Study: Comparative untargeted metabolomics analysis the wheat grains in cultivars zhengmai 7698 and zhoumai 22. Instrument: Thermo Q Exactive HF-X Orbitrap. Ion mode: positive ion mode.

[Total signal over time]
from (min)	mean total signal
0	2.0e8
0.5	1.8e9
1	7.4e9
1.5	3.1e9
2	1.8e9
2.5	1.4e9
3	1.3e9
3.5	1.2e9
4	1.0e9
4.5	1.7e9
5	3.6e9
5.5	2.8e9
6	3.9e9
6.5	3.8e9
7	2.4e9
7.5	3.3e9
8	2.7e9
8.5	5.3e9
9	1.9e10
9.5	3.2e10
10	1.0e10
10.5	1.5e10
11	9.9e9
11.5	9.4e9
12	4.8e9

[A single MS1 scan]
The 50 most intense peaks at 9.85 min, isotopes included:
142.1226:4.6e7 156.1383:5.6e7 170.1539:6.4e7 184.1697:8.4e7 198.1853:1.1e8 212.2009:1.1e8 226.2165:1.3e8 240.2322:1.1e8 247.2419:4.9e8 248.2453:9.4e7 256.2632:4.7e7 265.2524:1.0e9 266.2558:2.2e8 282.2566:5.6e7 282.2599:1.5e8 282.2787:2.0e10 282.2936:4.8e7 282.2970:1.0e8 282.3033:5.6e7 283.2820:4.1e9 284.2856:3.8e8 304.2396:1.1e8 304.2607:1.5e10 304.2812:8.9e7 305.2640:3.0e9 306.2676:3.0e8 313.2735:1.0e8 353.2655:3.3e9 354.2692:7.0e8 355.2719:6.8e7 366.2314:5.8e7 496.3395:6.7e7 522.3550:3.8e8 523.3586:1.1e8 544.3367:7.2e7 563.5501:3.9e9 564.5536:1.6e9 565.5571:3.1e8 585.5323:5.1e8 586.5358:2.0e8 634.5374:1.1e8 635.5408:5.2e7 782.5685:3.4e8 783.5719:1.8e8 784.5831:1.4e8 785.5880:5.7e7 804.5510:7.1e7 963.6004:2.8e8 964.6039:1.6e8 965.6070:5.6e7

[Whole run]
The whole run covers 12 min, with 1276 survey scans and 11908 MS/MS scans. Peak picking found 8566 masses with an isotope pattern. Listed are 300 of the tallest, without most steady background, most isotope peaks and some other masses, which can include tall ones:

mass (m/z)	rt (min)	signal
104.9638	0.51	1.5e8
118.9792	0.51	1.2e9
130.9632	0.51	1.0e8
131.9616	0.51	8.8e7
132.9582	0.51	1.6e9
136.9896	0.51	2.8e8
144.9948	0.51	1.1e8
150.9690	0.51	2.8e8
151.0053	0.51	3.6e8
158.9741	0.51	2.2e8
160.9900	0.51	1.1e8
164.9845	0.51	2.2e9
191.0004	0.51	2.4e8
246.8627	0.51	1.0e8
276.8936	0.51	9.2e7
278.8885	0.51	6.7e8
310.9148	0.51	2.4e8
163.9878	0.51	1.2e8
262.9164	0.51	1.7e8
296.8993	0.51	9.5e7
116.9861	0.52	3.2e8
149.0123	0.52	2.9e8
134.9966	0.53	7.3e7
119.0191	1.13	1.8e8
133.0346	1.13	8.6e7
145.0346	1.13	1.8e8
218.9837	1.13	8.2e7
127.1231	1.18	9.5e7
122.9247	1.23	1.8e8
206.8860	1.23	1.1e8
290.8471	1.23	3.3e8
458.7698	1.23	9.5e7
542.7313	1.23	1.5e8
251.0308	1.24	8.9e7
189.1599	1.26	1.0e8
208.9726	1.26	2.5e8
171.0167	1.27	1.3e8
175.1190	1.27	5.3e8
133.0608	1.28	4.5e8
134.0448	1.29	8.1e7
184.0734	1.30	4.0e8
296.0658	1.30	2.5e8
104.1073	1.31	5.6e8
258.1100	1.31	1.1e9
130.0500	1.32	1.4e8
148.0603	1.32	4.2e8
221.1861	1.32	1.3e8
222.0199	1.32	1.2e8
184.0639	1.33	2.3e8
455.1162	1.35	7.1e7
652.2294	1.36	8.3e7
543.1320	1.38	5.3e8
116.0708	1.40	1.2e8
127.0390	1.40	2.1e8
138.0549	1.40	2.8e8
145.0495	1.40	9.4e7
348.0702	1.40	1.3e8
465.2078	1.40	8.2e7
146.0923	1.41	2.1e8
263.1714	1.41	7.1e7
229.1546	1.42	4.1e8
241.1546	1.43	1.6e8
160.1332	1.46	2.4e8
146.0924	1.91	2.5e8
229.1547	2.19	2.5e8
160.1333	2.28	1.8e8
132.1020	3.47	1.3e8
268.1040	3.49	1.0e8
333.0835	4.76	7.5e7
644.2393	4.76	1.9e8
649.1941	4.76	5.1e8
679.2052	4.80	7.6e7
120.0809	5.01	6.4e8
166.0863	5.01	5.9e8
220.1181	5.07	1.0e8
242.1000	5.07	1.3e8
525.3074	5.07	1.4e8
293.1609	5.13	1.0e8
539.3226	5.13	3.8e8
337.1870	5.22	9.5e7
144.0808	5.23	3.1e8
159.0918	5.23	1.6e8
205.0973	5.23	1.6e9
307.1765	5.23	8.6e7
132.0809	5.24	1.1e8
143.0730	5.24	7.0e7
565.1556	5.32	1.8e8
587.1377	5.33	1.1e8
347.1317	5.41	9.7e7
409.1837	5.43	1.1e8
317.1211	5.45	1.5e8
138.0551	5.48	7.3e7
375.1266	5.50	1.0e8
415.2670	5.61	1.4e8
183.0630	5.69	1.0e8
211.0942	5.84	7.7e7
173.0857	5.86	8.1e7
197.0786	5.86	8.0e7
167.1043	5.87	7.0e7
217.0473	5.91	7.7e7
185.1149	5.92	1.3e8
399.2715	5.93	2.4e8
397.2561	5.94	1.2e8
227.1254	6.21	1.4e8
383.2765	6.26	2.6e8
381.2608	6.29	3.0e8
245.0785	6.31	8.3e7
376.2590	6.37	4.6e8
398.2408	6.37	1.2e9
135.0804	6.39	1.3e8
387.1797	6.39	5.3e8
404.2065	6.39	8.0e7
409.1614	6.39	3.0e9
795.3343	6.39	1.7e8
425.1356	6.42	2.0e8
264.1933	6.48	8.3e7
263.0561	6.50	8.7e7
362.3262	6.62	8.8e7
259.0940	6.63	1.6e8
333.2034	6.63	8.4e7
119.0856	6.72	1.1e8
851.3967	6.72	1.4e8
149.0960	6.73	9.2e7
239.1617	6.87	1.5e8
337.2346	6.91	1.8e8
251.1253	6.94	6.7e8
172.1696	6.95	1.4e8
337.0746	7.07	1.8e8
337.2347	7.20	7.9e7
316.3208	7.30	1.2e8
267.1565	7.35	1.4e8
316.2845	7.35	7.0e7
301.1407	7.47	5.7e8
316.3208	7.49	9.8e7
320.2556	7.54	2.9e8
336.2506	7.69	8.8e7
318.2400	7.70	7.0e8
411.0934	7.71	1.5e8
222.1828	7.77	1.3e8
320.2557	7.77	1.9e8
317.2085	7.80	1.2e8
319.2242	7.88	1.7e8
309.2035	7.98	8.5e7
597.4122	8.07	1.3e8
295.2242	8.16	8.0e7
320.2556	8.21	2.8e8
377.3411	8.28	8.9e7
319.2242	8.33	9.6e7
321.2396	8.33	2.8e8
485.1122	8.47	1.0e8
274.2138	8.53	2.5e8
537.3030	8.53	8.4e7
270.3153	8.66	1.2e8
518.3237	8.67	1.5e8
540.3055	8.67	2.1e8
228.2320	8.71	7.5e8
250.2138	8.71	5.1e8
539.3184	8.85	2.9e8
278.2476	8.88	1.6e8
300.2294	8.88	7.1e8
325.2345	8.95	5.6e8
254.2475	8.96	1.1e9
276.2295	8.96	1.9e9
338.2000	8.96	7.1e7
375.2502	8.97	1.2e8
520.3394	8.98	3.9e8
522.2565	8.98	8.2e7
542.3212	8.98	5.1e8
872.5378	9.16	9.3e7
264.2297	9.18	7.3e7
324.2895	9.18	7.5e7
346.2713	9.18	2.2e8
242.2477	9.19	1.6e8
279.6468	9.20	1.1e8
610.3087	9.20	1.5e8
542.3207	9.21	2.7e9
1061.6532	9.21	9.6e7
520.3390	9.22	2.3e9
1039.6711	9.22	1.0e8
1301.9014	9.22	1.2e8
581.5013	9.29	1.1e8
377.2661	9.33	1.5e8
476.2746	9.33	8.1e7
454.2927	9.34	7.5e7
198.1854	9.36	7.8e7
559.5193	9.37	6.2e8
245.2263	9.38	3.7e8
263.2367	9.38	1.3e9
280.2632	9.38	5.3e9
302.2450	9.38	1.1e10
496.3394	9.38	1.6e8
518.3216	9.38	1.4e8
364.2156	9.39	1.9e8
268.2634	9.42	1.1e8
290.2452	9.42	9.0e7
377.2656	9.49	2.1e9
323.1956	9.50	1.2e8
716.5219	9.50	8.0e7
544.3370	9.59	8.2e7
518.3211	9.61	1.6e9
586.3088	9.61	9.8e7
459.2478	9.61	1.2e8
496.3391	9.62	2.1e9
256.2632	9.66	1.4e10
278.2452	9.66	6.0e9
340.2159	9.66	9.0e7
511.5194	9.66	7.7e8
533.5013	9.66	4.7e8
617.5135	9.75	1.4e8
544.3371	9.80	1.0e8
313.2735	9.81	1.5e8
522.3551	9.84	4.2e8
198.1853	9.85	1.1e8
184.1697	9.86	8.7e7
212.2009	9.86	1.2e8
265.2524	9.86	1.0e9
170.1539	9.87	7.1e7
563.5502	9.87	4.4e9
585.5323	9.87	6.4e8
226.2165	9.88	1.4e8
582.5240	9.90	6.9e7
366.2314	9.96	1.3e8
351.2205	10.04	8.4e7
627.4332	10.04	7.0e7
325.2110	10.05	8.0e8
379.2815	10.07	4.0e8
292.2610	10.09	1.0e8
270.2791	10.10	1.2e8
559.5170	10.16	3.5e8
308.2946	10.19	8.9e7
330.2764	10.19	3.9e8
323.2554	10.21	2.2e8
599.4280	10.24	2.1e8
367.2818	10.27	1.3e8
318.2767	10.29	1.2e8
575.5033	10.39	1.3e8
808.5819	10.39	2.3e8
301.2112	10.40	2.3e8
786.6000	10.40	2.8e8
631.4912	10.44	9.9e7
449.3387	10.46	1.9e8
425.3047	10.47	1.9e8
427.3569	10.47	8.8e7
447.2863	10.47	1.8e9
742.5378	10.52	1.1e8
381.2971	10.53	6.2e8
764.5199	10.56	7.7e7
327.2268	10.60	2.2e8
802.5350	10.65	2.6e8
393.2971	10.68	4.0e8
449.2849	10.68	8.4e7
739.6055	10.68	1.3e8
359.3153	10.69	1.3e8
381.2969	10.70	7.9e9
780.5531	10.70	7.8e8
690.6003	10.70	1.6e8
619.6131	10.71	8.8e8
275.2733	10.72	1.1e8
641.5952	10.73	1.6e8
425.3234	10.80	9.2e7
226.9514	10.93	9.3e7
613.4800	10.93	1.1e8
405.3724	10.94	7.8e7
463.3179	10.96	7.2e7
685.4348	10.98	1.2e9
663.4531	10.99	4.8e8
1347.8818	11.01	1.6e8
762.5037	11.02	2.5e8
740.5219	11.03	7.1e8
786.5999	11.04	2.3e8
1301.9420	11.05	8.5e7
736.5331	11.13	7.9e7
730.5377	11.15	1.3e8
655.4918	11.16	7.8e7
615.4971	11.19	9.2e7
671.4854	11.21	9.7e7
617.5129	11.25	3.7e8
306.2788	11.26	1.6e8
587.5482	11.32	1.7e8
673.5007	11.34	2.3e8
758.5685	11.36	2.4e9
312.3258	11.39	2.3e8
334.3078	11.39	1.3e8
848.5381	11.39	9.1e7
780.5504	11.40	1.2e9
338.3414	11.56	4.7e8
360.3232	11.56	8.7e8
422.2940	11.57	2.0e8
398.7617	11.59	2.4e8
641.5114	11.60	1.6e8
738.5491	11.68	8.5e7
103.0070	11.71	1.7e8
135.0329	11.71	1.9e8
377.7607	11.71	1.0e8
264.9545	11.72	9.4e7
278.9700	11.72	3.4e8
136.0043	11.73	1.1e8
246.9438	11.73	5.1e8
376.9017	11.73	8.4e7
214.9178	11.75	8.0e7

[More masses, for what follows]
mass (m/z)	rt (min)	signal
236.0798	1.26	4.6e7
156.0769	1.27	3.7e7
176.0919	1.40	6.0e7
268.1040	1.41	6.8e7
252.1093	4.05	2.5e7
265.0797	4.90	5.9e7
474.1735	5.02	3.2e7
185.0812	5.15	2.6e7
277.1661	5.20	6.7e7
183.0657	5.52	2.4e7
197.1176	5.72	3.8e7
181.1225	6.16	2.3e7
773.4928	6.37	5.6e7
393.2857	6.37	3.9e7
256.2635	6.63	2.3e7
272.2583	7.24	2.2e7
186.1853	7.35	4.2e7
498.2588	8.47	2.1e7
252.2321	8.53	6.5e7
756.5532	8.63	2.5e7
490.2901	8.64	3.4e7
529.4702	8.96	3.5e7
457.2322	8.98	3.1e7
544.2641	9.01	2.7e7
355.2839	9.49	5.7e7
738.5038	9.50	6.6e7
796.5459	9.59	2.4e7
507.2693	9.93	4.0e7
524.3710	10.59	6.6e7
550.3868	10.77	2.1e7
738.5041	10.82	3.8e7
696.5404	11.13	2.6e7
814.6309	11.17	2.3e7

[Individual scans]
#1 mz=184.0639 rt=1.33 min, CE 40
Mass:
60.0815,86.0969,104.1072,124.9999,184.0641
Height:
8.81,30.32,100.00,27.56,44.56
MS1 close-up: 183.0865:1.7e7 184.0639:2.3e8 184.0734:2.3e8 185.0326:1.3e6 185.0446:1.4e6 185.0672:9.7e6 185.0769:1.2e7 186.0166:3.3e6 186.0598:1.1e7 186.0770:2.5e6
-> Likely choline sulfate, C[N+](C)(C)CCOS(=O)(=O)[O-] (C5H13NO4S, [M+H]+). Estimated probability 0.74. Class: Organic sulfuric acids and derivatives. The spectrum may be mixed.
Peak assignments: 184.0641 = precursor; 104.1072 = C5H14NO+ choline; 86.0969 = C5H12N+ loss of H2O4S; 60.0815 = C3H10N+ protonated trimethylamine
Chance of each structure for C5H13NO4S [M+H]+: choline sulfate, C[N+](C)(C)CCOS(=O)(=O)[O-] (74%); other (26%)

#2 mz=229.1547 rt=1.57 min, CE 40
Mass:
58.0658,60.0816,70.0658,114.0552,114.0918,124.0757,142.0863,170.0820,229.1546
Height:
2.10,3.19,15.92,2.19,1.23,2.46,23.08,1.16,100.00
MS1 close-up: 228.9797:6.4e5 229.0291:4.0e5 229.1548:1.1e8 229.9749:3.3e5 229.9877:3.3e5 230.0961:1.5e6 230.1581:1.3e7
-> Likely Tmap, CC(C(=O)N1CCCC1C(=O)[O-])[N+](C)(C)C (C11H21N2O3, [M]+). Estimated probability 0.70. Class: Carboxylic acids and derivatives.
Peak assignments: 229.1546 = precursor; 170.0820 = C8H12NO3+ loss of C3H9N; 142.0863 = C7H12NO2+ loss of C4H9NO; 124.0757 = C7H10NO+; 114.0918 = C6H12NO+; 114.0552 = C5H8NO2+; 70.0658 = C4H8N+ pyrrolinium (proline/pyrrolidine immonium); 60.0816 = C3H10N+ protonated trimethylamine; 58.0658 = C3H8N+
Chance of each structure for C11H20N2O3 [M]+: Tmap, CC(C(=O)N1CCCC1C(=O)[O-])[N+](C)(C)C (70%); other (30%)

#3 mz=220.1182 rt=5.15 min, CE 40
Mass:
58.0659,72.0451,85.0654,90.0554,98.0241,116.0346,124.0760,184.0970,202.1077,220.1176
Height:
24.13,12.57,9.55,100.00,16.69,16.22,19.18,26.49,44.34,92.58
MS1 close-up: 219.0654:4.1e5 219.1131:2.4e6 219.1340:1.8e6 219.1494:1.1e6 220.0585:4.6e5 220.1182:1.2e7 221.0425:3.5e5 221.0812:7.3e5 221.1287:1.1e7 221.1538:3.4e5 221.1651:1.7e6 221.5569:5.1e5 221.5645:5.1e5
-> pantothenic acid, C9H17NO5, [M+H]+, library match (level 2). SMILES CC(C)(CO)C(O)C(=O)NCCC(=O)O. Compound class: Organic oxygen compounds > Organooxygen compounds.
Peak assignments: 220.1176 = precursor; 202.1077 = C9H16NO4+ loss of H2O; 184.0970 = C9H14NO3+ loss of 2 H2O; 124.0760 = C7H10NO+; 116.0346 = C4H6NO3+; 98.0241 = C4H4NO2+; 90.0554 = C3H8NO2+; 85.0654 = C5H9O+; 72.0451 = C3H6NO+

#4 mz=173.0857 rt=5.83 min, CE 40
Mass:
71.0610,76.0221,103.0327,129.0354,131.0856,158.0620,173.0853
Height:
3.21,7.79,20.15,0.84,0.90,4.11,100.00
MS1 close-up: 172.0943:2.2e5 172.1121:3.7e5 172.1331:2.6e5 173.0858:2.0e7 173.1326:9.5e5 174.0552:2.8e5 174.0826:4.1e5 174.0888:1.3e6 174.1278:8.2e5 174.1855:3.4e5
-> Likely 3-N,3-N,5-N,5-N-tetramethyl-1,2,4-thiadiazole-3,5-diamine, CN(C)c1nsc(N(C)C)n1 (C6H12N4S, [M+H]+). Estimated probability 0.75. Class: Organonitrogen compounds.
Peak assignments: 173.0853 = precursor; 103.0327 = C3H7N2S+ loss of C3H6N2; 76.0221 = C2H6NS+ loss of C4H7N3; 71.0610 = C3H7N2+
Chance of each structure for C6H12N4S [M+H]+: 3-N,3-N,5-N,5-N-tetramethyl-1,2,4-thiadiazole-3,5-diamine, CN(C)c1nsc(N(C)C)n1 (75%); other (25%)

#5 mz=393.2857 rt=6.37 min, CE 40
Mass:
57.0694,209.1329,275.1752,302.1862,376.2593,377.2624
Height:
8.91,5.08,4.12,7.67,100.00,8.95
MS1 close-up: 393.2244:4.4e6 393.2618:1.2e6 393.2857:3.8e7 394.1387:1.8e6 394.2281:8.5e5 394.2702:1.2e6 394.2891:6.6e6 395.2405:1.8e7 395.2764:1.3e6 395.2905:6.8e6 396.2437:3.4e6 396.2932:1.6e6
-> [M+NH4]+ of C21H33N3O3; best candidate, uncertain: CC(C)(C)C(=O)Nc1cc(NC(=O)C(C)(C)C)cc(NC(=O)C(C)(C)C)c1. Estimated probability 0.66. Class: Benzene and substituted derivatives.
Peak assignments: 376.2593 = C21H34N3O3+ loss of NH3; 275.1752 = C16H23N2O2+; 209.1329 = C16H17+; 57.0694 = C4H9+
Chance of each structure for C21H33N3O3 [M+NH4]+: CC(C)(C)C(=O)Nc1cc(NC(=O)C(C)(C)C)cc(NC(=O)C(C)(C)C)c1 (66%); N-[3,5-bis(2-methylbutanoylamino)phenyl]-2-methylbutanamide, CCC(C)C(=O)Nc1cc(NC(=O)C(C)CC)cc(NC(=O)C(C)CC)c1 (5%); other (29%)

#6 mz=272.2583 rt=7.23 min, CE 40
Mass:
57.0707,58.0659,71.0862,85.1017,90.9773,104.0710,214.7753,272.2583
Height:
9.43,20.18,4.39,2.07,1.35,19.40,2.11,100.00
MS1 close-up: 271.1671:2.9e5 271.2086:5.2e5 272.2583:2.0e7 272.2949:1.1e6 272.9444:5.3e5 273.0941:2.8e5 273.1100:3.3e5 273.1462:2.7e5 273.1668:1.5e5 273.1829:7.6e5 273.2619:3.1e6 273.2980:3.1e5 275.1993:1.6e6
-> [M+H]+ of C16H33NO2; a weak lead is 2-(Dodecyldimethylammonio)acetate, CCCCCCCCCCCC[N+](C)(C)CC(=O)[O-] or something close to it. Estimated probability 0.68. Class: Carboxylic acids and derivatives.
Peak assignments: 272.2583 = precursor; 104.0710 = C4H10NO2+; 85.1017 = C6H13+; 71.0862 = C5H11+; 58.0659 = C3H8N+; 57.0707 = C4H9+

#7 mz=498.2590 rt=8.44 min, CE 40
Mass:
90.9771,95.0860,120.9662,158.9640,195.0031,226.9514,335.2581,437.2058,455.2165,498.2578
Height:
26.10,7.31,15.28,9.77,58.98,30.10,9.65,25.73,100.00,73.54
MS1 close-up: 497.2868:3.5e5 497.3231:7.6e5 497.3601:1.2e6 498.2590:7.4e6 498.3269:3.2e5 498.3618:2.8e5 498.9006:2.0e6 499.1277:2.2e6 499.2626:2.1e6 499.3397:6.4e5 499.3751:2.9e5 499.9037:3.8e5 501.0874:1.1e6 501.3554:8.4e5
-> Probably LPE 18:3, C23H42NO7P, as [M+Na]+. Estimated probability 0.89.
Peak assignments: 498.2578 = precursor; 455.2165 = C21H37NaO7P+ loss of C2H5N; 437.2058 = C21H35NaO6P+ loss of C2H7NO; 195.0031 = C3H9NaO6P+; 95.0860 = C7H11+

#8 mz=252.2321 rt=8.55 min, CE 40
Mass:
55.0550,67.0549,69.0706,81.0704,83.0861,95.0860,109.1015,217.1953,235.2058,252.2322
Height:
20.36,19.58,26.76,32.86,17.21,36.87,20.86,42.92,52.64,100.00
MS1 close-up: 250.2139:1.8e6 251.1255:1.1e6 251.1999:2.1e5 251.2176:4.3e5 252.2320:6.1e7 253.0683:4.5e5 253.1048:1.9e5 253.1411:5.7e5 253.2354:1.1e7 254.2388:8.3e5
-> A weak lead: FA 16:2 amide, C16H29NO, [M+H]+. Estimated probability 0.54.
Peak assignments: 252.2322 = precursor; 235.2058 = C16H27O+ loss of NH3; 217.1953 = C16H25+ loss of H2O + NH3; 109.1015 = C8H13+; 95.0860 = C7H11+; 83.0861 = C6H11+; 81.0704 = C6H9+; 69.0706 = C5H9+; 67.0549 = C5H7+; 55.0550 = C4H7+

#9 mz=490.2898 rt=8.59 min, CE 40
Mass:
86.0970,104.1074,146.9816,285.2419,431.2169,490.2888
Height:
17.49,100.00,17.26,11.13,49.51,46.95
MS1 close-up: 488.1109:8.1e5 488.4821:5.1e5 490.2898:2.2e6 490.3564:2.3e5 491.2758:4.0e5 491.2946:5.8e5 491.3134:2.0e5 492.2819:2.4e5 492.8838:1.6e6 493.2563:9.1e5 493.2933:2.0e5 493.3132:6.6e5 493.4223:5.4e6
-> C22H46NO7P, seen as [M+Na]+: LPC 14:0. Belongs to lysophosphatidylcholine.
Peak assignments: 490.2888 = precursor; 431.2169 = C19H37NaO7P+ loss of C3H9N; 285.2419 = C17H33O3+; 146.9816 = C2H5NaO4P+; 104.1074 = C5H14NO+; 86.0970 = C5H12N+

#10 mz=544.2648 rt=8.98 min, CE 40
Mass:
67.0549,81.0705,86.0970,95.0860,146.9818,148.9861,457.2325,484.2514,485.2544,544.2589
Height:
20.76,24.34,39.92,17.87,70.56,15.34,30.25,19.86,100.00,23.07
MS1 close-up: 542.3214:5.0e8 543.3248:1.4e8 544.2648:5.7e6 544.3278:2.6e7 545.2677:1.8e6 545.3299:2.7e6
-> A weak lead: LPS 18:2, C24H44NO9P, [M+Na]+. Estimated probability 0.67. The spectrum may be mixed.
Peak assignments: 457.2325 = C21H39NaO7P+ loss of C3H5NO2; 146.9818 = C2H5NaO4P+; 95.0860 = C7H11+; 86.0970 = C5H12N+; 81.0705 = C6H9+; 67.0549 = C5H7+

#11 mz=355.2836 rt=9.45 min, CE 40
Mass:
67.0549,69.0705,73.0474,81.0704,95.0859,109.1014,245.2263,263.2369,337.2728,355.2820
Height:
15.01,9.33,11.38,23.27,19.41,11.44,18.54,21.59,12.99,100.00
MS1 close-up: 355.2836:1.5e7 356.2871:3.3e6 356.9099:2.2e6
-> [M+H]+ of C21H38O4. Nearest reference: MG 18:2; the fit is partial. Compound class: monoacylglycerol.
Peak assignments: 355.2820 = precursor; 263.2369 = C18H31O+ loss of C3H8O3; 245.2263 = C18H29+; 109.1014 = C8H13+; 95.0859 = C7H11+; 81.0704 = C6H9+

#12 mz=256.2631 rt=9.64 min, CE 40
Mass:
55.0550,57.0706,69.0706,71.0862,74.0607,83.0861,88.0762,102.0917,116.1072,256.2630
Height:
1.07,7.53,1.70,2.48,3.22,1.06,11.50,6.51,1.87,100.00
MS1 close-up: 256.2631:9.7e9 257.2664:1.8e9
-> Neutral formula C16H33NO ([M+H]+); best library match Palmitamide, SMILES CCCCCCCCCCCCCCCC(N)=O. In shorthand, FA 16:0 amide. Chain, branch and double-bond positions are not determined. Compound class: Lipids and lipid-like molecules / Fatty Acyls.
Peak assignments: 256.2630 = precursor; 116.1072 = C6H14NO+; 102.0917 = C5H12NO+; 88.0762 = C4H10NO+; 83.0861 = C6H11+; 74.0607 = C3H8NO+; 71.0862 = C5H11+; 69.0706 = C5H9+; 57.0706 = C4H9+; 55.0550 = C4H7+

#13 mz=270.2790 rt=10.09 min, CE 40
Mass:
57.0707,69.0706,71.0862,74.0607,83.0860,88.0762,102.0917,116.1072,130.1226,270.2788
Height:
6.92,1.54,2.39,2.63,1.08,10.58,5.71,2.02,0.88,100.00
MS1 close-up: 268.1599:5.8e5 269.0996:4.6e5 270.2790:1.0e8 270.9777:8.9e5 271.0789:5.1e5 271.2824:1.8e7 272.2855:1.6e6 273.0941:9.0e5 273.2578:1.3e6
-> [M+H]+ of C17H35NO; a weak lead is Heptadecanamide, CCCCCCCCCCCCCCCCC(N)=O or something close to it. Estimated probability 0.59. Class: Fatty Acyls.
Peak assignments: 270.2788 = precursor; 130.1226 = C7H16NO+; 116.1072 = C6H14NO+; 102.0917 = C5H12NO+; 88.0762 = C4H10NO+; 83.0860 = C6H11+; 74.0607 = C3H8NO+; 71.0862 = C5H11+; 69.0706 = C5H9+; 57.0707 = C4H9+

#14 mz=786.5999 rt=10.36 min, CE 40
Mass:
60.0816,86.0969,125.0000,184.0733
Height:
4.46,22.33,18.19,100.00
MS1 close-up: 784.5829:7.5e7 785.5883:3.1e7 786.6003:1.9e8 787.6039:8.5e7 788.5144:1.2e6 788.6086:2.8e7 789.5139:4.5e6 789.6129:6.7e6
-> Fragments are those of a phosphatidylcholine. Mass fits PC 36:2, C44H84NO8P, as [M+H]+.
Peak assignments: 184.0733 = C5H15NO4P+; 125.0000 = C2H6O4P+; 86.0969 = C5H12N+; 60.0816 = C3H10N+

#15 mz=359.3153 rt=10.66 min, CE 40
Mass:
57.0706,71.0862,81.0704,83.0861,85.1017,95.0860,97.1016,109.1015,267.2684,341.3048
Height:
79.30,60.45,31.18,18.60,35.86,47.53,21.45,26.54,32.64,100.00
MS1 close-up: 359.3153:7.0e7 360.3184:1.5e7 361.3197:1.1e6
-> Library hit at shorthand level: MG 18:0 | C21H42O4 | [M+H]+. Class: monoacylglycerol.
Peak assignments: 341.3048 = C21H41O3+ loss of H2O; 267.2684 = C18H35O+ loss of C3H8O3; 109.1015 = C8H13+; 97.1016 = C7H13+; 95.0860 = C7H11+; 85.1017 = C6H13+; 83.0861 = C6H11+; 81.0704 = C6H9+; 71.0862 = C5H11+; 57.0706 = C4H9+

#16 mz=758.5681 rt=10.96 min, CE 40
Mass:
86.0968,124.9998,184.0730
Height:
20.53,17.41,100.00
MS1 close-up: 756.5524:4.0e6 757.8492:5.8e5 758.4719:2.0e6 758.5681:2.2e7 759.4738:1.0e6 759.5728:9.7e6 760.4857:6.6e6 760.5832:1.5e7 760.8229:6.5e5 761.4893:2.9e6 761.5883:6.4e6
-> PC 34:2, C42H80NO8P, [M+H]+; phosphatidylcholine by its class-specific fragments.
Peak assignments: 184.0730 = C5H15NO4P+; 124.9998 = C2H6O4P+; 86.0968 = C5H12N+

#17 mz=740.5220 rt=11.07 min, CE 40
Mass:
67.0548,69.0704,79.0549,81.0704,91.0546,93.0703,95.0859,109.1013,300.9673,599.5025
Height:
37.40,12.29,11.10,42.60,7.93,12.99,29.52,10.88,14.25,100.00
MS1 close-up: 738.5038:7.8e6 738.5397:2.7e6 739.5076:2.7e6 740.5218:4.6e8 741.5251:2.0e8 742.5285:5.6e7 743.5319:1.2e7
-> PE 36:4, C41H74NO8P, [M+H]+; phosphatidylethanolamine by its class-specific fragments.
Peak assignments: 599.5025 = C39H67O4+; 109.1013 = C8H13+; 95.0859 = C7H11+; 93.0703 = C7H9+; 91.0546 = C7H7+; 81.0704 = C6H9+; 79.0549 = C6H7+; 69.0704 = C5H9+; 67.0548 = C5H7+

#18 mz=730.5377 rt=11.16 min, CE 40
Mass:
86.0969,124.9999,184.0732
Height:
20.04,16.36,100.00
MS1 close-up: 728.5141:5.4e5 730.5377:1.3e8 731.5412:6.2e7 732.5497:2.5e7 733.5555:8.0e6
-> [M+H]+ of PC 32:2, C40H76NO8P (rule-based lipid annotation). Only the total of carbons and double bonds is known.
Peak assignments: 184.0732 = C5H15NO4P+; 124.9999 = C2H6O4P+; 86.0969 = C5H12N+

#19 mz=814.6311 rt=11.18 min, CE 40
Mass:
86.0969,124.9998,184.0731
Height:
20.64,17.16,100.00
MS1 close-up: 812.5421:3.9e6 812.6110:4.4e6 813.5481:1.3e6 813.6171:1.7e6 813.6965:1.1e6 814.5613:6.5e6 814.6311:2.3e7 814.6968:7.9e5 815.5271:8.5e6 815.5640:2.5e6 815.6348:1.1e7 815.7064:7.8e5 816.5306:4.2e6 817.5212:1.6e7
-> PC 38:2, C46H88NO8P, [M+H]+; phosphatidylcholine by its class-specific fragments.
Peak assignments: 184.0731 = C5H15NO4P+; 124.9998 = C2H6O4P+; 86.0969 = C5H12N+

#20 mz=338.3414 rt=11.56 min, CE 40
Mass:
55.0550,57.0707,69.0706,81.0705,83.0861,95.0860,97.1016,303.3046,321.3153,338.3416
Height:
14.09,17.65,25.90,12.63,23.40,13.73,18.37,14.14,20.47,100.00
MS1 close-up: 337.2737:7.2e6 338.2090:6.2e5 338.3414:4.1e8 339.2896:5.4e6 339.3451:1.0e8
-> Lipid FA 22:1 amide (C22H43NO, [M+H]+), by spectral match. Belongs to fatty acid amide.
Peak assignments: 338.3416 = precursor; 321.3153 = C22H41O+ loss of NH3; 303.3046 = C22H39+ loss of H2O + NH3; 97.1016 = C7H13+; 95.0860 = C7H11+; 83.0861 = C6H11+; 81.0705 = C6H9+; 69.0706 = C5H9+; 57.0707 = C4H9+; 55.0550 = C4H7+

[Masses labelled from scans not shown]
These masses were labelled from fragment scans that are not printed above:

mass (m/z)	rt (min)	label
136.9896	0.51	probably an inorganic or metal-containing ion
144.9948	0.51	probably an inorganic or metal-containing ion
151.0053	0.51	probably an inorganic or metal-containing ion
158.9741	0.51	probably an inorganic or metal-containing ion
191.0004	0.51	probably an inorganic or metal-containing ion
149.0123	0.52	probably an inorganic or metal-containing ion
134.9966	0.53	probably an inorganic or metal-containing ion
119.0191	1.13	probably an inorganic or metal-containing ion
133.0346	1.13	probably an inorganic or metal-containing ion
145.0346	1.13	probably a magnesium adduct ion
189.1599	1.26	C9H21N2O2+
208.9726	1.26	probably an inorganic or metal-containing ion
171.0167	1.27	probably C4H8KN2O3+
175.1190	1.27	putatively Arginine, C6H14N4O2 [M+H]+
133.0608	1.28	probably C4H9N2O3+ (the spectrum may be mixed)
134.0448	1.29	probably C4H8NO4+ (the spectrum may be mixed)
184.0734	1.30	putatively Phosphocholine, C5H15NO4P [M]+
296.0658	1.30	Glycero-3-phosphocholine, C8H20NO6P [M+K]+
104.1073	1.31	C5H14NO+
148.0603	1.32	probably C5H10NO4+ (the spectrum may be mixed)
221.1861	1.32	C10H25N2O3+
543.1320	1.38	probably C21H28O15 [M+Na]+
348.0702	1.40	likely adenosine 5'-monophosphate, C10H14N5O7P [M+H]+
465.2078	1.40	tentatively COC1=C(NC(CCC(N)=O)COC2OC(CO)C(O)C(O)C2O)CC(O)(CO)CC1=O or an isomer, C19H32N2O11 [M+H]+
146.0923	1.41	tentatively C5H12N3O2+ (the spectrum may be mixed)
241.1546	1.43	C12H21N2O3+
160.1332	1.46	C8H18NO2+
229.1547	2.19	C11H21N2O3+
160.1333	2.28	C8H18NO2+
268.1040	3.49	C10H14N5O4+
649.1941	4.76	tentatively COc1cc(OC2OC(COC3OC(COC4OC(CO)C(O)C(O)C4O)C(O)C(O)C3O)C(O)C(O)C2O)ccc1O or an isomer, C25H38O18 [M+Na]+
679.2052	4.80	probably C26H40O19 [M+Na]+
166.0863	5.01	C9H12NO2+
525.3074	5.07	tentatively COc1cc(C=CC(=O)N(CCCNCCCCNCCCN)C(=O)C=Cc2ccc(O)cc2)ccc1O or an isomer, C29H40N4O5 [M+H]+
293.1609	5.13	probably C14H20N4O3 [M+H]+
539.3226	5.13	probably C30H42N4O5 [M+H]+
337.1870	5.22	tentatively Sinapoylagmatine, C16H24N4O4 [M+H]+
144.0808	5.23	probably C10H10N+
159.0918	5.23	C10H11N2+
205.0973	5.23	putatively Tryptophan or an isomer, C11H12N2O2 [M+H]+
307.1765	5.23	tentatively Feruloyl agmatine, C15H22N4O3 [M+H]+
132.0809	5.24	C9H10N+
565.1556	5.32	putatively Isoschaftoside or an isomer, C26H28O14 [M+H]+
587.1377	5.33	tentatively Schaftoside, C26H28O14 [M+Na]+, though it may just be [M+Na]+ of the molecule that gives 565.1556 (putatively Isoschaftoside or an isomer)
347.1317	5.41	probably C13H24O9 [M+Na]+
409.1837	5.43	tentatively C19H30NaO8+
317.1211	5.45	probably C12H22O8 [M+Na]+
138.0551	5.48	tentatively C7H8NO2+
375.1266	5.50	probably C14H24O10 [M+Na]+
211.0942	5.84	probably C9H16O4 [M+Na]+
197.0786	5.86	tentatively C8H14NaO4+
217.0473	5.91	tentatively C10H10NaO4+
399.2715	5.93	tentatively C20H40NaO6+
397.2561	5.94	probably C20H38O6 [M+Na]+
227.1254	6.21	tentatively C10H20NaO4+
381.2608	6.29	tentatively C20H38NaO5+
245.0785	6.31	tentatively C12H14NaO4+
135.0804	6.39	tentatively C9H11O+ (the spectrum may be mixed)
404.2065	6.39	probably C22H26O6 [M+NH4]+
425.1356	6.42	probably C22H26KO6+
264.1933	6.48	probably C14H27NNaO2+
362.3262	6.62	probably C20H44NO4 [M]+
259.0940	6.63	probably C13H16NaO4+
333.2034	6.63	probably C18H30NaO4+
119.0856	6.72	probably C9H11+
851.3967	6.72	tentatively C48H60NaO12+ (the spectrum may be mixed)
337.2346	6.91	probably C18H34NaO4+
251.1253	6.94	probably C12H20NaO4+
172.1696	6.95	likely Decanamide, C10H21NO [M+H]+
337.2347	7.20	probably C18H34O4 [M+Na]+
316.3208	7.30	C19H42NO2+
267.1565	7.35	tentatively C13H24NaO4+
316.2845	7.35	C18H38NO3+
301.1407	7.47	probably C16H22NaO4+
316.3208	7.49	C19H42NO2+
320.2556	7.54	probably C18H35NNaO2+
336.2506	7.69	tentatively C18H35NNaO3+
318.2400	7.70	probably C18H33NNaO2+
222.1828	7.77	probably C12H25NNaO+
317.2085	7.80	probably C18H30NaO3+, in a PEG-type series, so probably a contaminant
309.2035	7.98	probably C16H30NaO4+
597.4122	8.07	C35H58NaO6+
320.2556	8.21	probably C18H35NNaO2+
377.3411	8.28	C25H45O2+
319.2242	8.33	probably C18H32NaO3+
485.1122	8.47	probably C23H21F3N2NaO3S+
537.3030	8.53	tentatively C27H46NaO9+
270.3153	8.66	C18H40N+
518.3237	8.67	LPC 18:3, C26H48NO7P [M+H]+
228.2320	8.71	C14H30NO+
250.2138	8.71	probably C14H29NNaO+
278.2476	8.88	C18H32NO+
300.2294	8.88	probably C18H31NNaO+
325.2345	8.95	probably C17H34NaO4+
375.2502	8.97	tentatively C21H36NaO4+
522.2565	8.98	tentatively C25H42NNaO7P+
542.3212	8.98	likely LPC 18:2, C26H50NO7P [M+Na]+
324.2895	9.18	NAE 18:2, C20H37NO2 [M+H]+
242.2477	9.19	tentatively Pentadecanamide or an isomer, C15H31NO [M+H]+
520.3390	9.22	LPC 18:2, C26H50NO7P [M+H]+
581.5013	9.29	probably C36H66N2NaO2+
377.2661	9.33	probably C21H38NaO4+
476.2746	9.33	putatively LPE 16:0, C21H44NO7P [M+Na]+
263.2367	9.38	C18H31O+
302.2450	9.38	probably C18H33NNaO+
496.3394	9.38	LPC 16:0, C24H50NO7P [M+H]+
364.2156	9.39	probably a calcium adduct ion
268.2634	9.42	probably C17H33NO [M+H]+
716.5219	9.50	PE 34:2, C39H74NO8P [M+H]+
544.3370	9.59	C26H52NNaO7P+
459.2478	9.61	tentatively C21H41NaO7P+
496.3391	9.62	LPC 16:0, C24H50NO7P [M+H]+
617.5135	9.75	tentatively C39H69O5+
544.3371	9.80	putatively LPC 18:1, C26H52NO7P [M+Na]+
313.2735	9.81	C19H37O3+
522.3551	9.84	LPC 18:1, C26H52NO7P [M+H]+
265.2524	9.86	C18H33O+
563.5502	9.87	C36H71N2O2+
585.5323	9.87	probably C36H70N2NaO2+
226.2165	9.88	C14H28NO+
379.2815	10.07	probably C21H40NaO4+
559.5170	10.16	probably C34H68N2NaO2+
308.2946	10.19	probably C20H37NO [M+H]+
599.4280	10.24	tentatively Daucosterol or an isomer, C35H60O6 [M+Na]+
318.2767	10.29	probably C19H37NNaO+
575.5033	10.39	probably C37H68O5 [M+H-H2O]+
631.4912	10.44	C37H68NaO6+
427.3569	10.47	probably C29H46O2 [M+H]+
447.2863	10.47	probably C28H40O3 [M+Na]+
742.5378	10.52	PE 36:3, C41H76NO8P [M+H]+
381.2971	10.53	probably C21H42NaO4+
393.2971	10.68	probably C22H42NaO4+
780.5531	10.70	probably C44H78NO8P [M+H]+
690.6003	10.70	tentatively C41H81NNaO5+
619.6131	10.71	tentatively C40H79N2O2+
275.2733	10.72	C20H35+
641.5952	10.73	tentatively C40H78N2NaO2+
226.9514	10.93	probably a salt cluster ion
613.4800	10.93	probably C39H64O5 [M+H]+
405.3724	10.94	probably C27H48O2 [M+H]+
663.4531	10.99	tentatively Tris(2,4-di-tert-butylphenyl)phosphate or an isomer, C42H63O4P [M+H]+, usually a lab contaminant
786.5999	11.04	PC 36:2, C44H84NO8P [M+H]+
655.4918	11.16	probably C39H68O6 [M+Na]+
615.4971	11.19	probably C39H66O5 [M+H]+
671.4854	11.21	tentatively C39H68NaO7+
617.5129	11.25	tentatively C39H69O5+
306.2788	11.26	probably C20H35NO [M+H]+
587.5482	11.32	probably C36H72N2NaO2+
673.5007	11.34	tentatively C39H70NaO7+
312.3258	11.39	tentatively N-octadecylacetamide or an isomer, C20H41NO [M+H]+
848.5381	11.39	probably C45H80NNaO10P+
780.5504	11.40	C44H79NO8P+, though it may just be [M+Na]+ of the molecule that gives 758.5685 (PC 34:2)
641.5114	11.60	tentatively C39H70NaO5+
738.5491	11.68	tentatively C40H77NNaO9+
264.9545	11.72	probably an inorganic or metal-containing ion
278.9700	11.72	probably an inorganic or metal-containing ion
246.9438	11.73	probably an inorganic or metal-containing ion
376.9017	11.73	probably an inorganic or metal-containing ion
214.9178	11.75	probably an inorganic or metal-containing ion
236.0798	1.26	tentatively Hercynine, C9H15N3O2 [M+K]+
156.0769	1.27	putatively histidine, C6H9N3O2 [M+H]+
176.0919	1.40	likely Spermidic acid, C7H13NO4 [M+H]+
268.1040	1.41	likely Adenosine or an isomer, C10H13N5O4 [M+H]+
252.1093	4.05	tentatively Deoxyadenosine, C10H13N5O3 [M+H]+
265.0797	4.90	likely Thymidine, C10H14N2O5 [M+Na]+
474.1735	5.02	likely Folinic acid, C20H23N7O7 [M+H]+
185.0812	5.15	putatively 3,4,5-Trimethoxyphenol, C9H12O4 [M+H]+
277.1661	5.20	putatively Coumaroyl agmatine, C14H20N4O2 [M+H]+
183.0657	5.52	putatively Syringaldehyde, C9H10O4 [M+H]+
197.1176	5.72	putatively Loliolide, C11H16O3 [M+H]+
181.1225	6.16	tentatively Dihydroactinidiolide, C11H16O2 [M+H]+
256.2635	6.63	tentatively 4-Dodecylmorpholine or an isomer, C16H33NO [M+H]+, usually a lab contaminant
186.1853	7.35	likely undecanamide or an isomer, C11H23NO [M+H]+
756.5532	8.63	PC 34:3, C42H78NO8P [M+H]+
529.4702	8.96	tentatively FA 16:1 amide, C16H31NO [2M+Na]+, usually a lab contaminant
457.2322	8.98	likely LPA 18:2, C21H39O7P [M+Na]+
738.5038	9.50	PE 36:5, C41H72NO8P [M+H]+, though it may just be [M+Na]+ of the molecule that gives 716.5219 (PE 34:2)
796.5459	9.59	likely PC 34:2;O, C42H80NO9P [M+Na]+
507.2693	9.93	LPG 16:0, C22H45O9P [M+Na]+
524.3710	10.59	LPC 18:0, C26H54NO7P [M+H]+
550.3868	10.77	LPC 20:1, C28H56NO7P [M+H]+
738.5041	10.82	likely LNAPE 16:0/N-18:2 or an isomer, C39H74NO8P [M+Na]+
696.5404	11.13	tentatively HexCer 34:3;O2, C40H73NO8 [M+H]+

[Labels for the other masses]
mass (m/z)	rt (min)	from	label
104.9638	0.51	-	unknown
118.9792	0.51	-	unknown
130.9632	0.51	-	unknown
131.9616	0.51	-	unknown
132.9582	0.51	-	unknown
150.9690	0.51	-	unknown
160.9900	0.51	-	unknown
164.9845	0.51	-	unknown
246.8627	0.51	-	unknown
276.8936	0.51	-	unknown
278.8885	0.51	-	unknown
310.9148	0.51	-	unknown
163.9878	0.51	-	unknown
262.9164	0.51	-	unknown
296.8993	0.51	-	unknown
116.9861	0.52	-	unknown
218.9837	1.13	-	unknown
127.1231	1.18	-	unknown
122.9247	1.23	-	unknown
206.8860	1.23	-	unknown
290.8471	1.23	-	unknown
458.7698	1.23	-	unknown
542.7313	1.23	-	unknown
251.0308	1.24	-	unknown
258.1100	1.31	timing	probably [M+H]+ of the molecule that gives 296.0658 (Glycero-3-phosphocholine)
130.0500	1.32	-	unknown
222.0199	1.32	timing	probably [M+K]+ of the molecule that gives 184.0639 (likely choline sulfate)
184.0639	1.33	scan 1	likely choline sulfate, C5H13NO4S [M+H]+ (the spectrum may be mixed)
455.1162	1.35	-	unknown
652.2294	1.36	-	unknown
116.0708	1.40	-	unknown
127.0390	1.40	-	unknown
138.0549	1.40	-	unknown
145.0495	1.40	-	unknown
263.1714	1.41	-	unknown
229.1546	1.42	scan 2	likely Tmap, C11H21N2O3 [M]+
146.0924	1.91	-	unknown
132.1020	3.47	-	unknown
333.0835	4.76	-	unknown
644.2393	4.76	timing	probably [M+NH4]+ of the molecule that gives 649.1941 (C25H38O18)
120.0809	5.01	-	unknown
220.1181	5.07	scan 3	putatively pantothenic acid, C9H17NO5 [M+H]+
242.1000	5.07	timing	probably [M+Na]+ of the molecule that gives 220.1181 (putatively pantothenic acid)
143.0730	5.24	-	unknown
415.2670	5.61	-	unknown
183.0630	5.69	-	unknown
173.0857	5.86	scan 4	likely 3-N,3-N,5-N,5-N-tetramethyl-1,2,4-thiadiazole-3,5-diamine, C6H12N4S [M+H]+
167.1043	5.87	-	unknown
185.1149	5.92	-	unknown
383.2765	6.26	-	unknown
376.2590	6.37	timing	probably [M+H]+ of the molecule that gives 393.2857 (C21H33N3O3), usually a lab contaminant
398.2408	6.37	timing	probably [M+Na]+ of the molecule that gives 393.2857 (C21H33N3O3), usually a lab contaminant
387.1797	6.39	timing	probably [M+H]+ of the molecule that gives 404.2065 (C22H26O6)
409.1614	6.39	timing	probably [M+Na]+ of the molecule that gives 404.2065 (C22H26O6)
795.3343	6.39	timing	probably [2M+Na]+ of the molecule that gives 404.2065 (C22H26O6)
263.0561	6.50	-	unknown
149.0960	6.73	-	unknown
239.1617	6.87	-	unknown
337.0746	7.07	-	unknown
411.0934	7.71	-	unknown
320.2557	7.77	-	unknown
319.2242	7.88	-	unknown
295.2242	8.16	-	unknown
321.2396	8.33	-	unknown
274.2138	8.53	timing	probably [M+Na]+ of the molecule that gives 252.2321 (tentatively FA 16:2 amide)
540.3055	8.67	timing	probably [M+Na]+ of the molecule that gives 518.3237 (LPC 18:3)
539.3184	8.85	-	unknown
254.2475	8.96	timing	probably [M+H]+ of the molecule that gives 529.4702 (tentatively FA 16:1 amide), usually a lab contaminant
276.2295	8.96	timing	probably [M+Na]+ of the molecule that gives 529.4702 (tentatively FA 16:1 amide), usually a lab contaminant
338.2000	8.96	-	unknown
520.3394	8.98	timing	probably [M+H]+ of the molecule that gives 542.3212 (likely LPC 18:2)
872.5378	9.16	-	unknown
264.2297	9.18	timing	probably [M+Na]+ of the molecule that gives 242.2477 (tentatively Pentadecanamide or an isomer)
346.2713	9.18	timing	probably [M+Na]+ of the molecule that gives 324.2895 (NAE 18:2)
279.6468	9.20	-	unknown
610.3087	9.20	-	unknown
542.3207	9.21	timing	probably [M+Na]+ of the molecule that gives 520.3390 (LPC 18:2)
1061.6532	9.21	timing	probably [2M+Na]+ of the molecule that gives 520.3390 (LPC 18:2)
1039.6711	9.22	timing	probably [2M+H]+ of the molecule that gives 520.3390 (LPC 18:2)
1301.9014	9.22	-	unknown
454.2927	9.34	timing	probably [M+H]+ of the molecule that gives 476.2746 (putatively LPE 16:0)
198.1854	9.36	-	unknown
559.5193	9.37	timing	probably [2M+H]+ of the molecule that gives 302.2450 (C18H33NO)
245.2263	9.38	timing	probably [M+H-H2O]+ of the molecule that gives 263.2367 (C18H30O)
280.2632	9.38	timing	probably [M+H]+ of the molecule that gives 302.2450 (C18H33NO)
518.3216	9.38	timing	probably [M+Na]+ of the molecule that gives 496.3394 (LPC 16:0)
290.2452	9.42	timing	probably [M+Na]+ of the molecule that gives 268.2634 (C17H33NO)
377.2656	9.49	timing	probably [M+Na]+ of the molecule that gives 355.2839 (tentatively MG 18:2 or an isomer)
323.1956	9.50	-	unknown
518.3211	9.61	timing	probably [M+Na]+ of the molecule that gives 496.3391 (LPC 16:0)
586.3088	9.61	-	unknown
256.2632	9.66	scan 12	putatively Palmitamide or an isomer, C16H33NO [M+H]+, usually a lab contaminant
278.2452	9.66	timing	probably [M+Na]+ of the molecule that gives 256.2632 (putatively Palmitamide or an isomer), usually a lab contaminant
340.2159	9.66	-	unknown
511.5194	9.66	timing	probably [2M+H]+ of the molecule that gives 256.2632 (putatively Palmitamide or an isomer), usually a lab contaminant
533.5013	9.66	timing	probably [2M+Na]+ of the molecule that gives 256.2632 (putatively Palmitamide or an isomer), usually a lab contaminant
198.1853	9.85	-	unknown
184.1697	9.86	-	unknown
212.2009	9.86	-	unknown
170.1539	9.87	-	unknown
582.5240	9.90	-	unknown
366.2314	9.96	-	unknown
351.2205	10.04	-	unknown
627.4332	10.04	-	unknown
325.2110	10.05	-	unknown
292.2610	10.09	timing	probably [M+Na]+ of the molecule that gives 270.2791 (tentatively Heptadecanamide or an isomer), usually a lab contaminant
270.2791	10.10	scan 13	tentatively Heptadecanamide or an isomer, C17H35NO [M+H]+, usually a lab contaminant
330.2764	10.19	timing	probably [M+Na]+ of the molecule that gives 308.2946 (C20H37NO)
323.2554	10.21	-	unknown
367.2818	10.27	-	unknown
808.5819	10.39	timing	probably [M+Na]+ of the molecule that gives 786.6000 (PC 36:2)
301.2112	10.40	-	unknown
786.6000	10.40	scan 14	PC 36:2, C44H84NO8P [M+H]+
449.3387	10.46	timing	probably [M+Na]+ of the molecule that gives 427.3569 (C29H46O2)
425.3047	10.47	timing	probably [M+H]+ of the molecule that gives 447.2863 (C28H40O3)
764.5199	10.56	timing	probably [M+Na]+ of the molecule that gives 742.5378 (PE 36:3)
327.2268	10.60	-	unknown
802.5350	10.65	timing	probably [M+Na]+ of the molecule that gives 780.5531 (C44H78NO8P)
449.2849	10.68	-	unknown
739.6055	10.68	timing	probably [2M+Na]+ of the molecule that gives 359.3153 (putatively MG 18:0)
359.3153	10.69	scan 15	putatively MG 18:0, C21H42O4 [M+H]+
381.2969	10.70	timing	probably [M+Na]+ of the molecule that gives 359.3153 (putatively MG 18:0)
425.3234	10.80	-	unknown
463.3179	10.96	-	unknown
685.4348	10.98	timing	probably [M+Na]+ of the molecule that gives 663.4531 (tentatively Tris(2,4-di-tert-butylphenyl)phosphate or an isomer), usually a lab contaminant
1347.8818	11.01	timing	probably [2M+Na]+ of the molecule that gives 663.4531 (tentatively Tris(2,4-di-tert-butylphenyl)phosphate or an isomer), usually a lab contaminant
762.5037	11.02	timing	probably [M+Na]+ of the molecule that gives 740.5219 (PE 36:4)
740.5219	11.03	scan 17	PE 36:4, C41H74NO8P [M+H]+
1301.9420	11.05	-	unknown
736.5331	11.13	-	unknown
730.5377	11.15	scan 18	PC 32:2, C40H76NO8P [M+H]+
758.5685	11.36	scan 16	PC 34:2, C42H80NO8P [M+H]+
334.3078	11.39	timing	probably [M+Na]+ of the molecule that gives 312.3258 (tentatively N-octadecylacetamide or an isomer)
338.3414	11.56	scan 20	putatively FA 22:1 amide, C22H43NO [M+H]+, usually a lab contaminant
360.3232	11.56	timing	probably [M+Na]+ of the molecule that gives 338.3414 (putatively FA 22:1 amide), usually a lab contaminant
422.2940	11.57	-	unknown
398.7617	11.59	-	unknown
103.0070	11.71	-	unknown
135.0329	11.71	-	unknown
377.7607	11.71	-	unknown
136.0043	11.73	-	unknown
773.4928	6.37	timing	probably [2M+Na]+ of the molecule that gives 393.2857 (C21H33N3O3), usually a lab contaminant
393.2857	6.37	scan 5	tentatively CC(C)(C)C(=O)Nc1cc(NC(=O)C(C)(C)C)cc(NC(=O)C(C)(C)C)c1, C21H33N3O3 [M+NH4]+, usually a lab contaminant
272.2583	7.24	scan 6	tentatively 2-(Dodecyldimethylammonio)acetate or an isomer, C16H33NO2 [M+H]+, usually a lab contaminant
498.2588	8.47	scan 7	likely LPE 18:3, C23H42NO7P [M+Na]+
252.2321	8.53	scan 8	tentatively FA 16:2 amide, C16H29NO [M+H]+
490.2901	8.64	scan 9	putatively LPC 14:0, C22H46NO7P [M+Na]+
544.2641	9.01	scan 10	tentatively LPS 18:2, C24H44NO9P [M+Na]+ (the spectrum may be mixed)
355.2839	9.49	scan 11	tentatively MG 18:2 or an isomer, C21H38O4 [M+H]+
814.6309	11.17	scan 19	PC 38:2, C46H88NO8P [M+H]+

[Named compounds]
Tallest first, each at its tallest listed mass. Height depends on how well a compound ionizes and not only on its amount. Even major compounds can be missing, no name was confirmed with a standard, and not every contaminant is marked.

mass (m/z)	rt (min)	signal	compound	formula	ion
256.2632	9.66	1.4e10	putatively Palmitamide or an isomer, usually a lab contaminant	C16H33NO	[M+H]+
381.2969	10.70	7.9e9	putatively MG 18:0	C21H42O4	probably [M+Na]+
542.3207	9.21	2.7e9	LPC 18:2	C26H50NO7P	probably [M+Na]+
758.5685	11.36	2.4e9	PC 34:2	C42H80NO8P	[M+H]+
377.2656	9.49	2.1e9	tentatively MG 18:2 or an isomer	C21H38O4	probably [M+Na]+
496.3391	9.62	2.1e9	LPC 16:0	C24H50NO7P	[M+H]+
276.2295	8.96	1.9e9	tentatively FA 16:1 amide, usually a lab contaminant	C16H31NO	probably [M+Na]+
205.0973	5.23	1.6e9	putatively Tryptophan or an isomer	C11H12N2O2	[M+H]+
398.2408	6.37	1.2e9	tentatively CC(C)(C)C(=O)Nc1cc(NC(=O)C(C)(C)C)cc(NC(=O)C(C)(C)C)c1, usually a lab contaminant	C21H33N3O3	probably [M+Na]+
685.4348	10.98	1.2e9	tentatively Tris(2,4-di-tert-butylphenyl)phosphate or an isomer, usually a lab contaminant	C42H63O4P	probably [M+Na]+
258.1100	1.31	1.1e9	Glycero-3-phosphocholine	C8H20NO6P	probably [M+H]+
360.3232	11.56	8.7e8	putatively FA 22:1 amide, usually a lab contaminant	C22H43NO	probably [M+Na]+
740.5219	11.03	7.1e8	PE 36:4	C41H74NO8P	[M+H]+
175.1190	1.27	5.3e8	putatively Arginine	C6H14N4O2	[M+H]+
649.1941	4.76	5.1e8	tentatively COc1cc(OC2OC(COC3OC(COC4OC(CO)C(O)C(O)C4O)C(O)C(O)C3O)C(O)C(O)C2O)ccc1O or an isomer	C25H38O18	[M+Na]+
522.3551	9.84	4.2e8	LPC 18:1	C26H52NO7P	[M+H]+
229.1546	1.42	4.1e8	likely Tmap	C11H21N2O3	[M]+
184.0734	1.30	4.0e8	putatively Phosphocholine	C5H15NO4P	[M]+
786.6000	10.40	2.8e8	PC 36:2	C44H84NO8P	[M+H]+
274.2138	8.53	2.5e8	tentatively FA 16:2 amide	C16H29NO	probably [M+Na]+
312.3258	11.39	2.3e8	tentatively N-octadecylacetamide or an isomer	C20H41NO	[M+H]+
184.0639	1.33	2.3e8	likely choline sulfate (the spectrum may be mixed)	C5H13NO4S	[M+H]+
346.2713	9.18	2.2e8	NAE 18:2	C20H37NO2	probably [M+Na]+
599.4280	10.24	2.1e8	tentatively Daucosterol or an isomer	C35H60O6	[M+Na]+
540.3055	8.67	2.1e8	LPC 18:3	C26H48NO7P	probably [M+Na]+
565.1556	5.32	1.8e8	putatively Isoschaftoside or an isomer	C26H28O14	[M+H]+
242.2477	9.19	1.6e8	tentatively Pentadecanamide or an isomer	C15H31NO	[M+H]+
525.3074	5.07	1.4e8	tentatively COc1cc(C=CC(=O)N(CCCNCCCCNCCCN)C(=O)C=Cc2ccc(O)cc2)ccc1O or an isomer	C29H40N4O5	[M+H]+
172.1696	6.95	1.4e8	likely Decanamide	C10H21NO	[M+H]+
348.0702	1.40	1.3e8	likely adenosine 5'-monophosphate	C10H14N5O7P	[M+H]+
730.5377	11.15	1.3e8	PC 32:2	C40H76NO8P	[M+H]+
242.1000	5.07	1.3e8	putatively pantothenic acid	C9H17NO5	probably [M+Na]+
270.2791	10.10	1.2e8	tentatively Heptadecanamide or an isomer, usually a lab contaminant	C17H35NO	[M+H]+
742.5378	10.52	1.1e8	PE 36:3	C41H76NO8P	[M+H]+
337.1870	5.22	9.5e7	tentatively Sinapoylagmatine	C16H24N4O4	[M+H]+
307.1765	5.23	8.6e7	tentatively Feruloyl agmatine	C15H22N4O3	[M+H]+
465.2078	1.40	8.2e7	tentatively COC1=C(NC(CCC(N)=O)COC2OC(CO)C(O)C(O)C2O)CC(O)(CO)CC1=O or an isomer	C19H32N2O11	[M+H]+
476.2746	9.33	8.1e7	putatively LPE 16:0	C21H44NO7P	[M+Na]+
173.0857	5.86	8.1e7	likely 3-N,3-N,5-N,5-N-tetramethyl-1,2,4-thiadiazole-3,5-diamine	C6H12N4S	[M+H]+
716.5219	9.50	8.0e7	PE 34:2	C39H74NO8P	[M+H]+
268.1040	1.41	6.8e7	likely Adenosine or an isomer	C10H13N5O4	[M+H]+
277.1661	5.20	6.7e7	putatively Coumaroyl agmatine	C14H20N4O2	[M+H]+
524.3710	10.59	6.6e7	LPC 18:0	C26H54NO7P	[M+H]+
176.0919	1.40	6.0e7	likely Spermidic acid	C7H13NO4	[M+H]+
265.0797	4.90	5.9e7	likely Thymidine	C10H14N2O5	[M+Na]+
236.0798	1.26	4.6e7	tentatively Hercynine	C9H15N3O2	[M+K]+
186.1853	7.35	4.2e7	likely undecanamide or an isomer	C11H23NO	[M+H]+
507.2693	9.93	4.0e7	LPG 16:0	C22H45O9P	[M+Na]+
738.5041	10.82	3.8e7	likely LNAPE 16:0/N-18:2 or an isomer	C39H74NO8P	[M+Na]+
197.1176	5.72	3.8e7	putatively Loliolide	C11H16O3	[M+H]+
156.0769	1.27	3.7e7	putatively histidine	C6H9N3O2	[M+H]+
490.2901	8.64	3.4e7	putatively LPC 14:0	C22H46NO7P	[M+Na]+
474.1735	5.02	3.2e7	likely Folinic acid	C20H23N7O7	[M+H]+
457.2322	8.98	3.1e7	likely LPA 18:2	C21H39O7P	[M+Na]+
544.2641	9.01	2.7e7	tentatively LPS 18:2 (the spectrum may be mixed)	C24H44NO9P	[M+Na]+
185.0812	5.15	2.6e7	putatively 3,4,5-Trimethoxyphenol	C9H12O4	[M+H]+
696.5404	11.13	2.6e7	tentatively HexCer 34:3;O2	C40H73NO8	[M+H]+
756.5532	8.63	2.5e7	PC 34:3	C42H78NO8P	[M+H]+
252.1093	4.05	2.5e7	tentatively Deoxyadenosine	C10H13N5O3	[M+H]+
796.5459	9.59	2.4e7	likely PC 34:2;O	C42H80NO9P	[M+Na]+
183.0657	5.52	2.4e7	putatively Syringaldehyde	C9H10O4	[M+H]+
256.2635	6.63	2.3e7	tentatively 4-Dodecylmorpholine or an isomer, usually a lab contaminant	C16H33NO	[M+H]+
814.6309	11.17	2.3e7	PC 38:2	C46H88NO8P	[M+H]+
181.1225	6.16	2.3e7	tentatively Dihydroactinidiolide	C11H16O2	[M+H]+
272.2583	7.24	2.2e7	tentatively 2-(Dodecyldimethylammonio)acetate or an isomer, usually a lab contaminant	C16H33NO2	[M+H]+
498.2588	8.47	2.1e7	likely LPE 18:3	C23H42NO7P	[M+Na]+
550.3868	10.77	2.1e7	LPC 20:1	C28H56NO7P	[M+H]+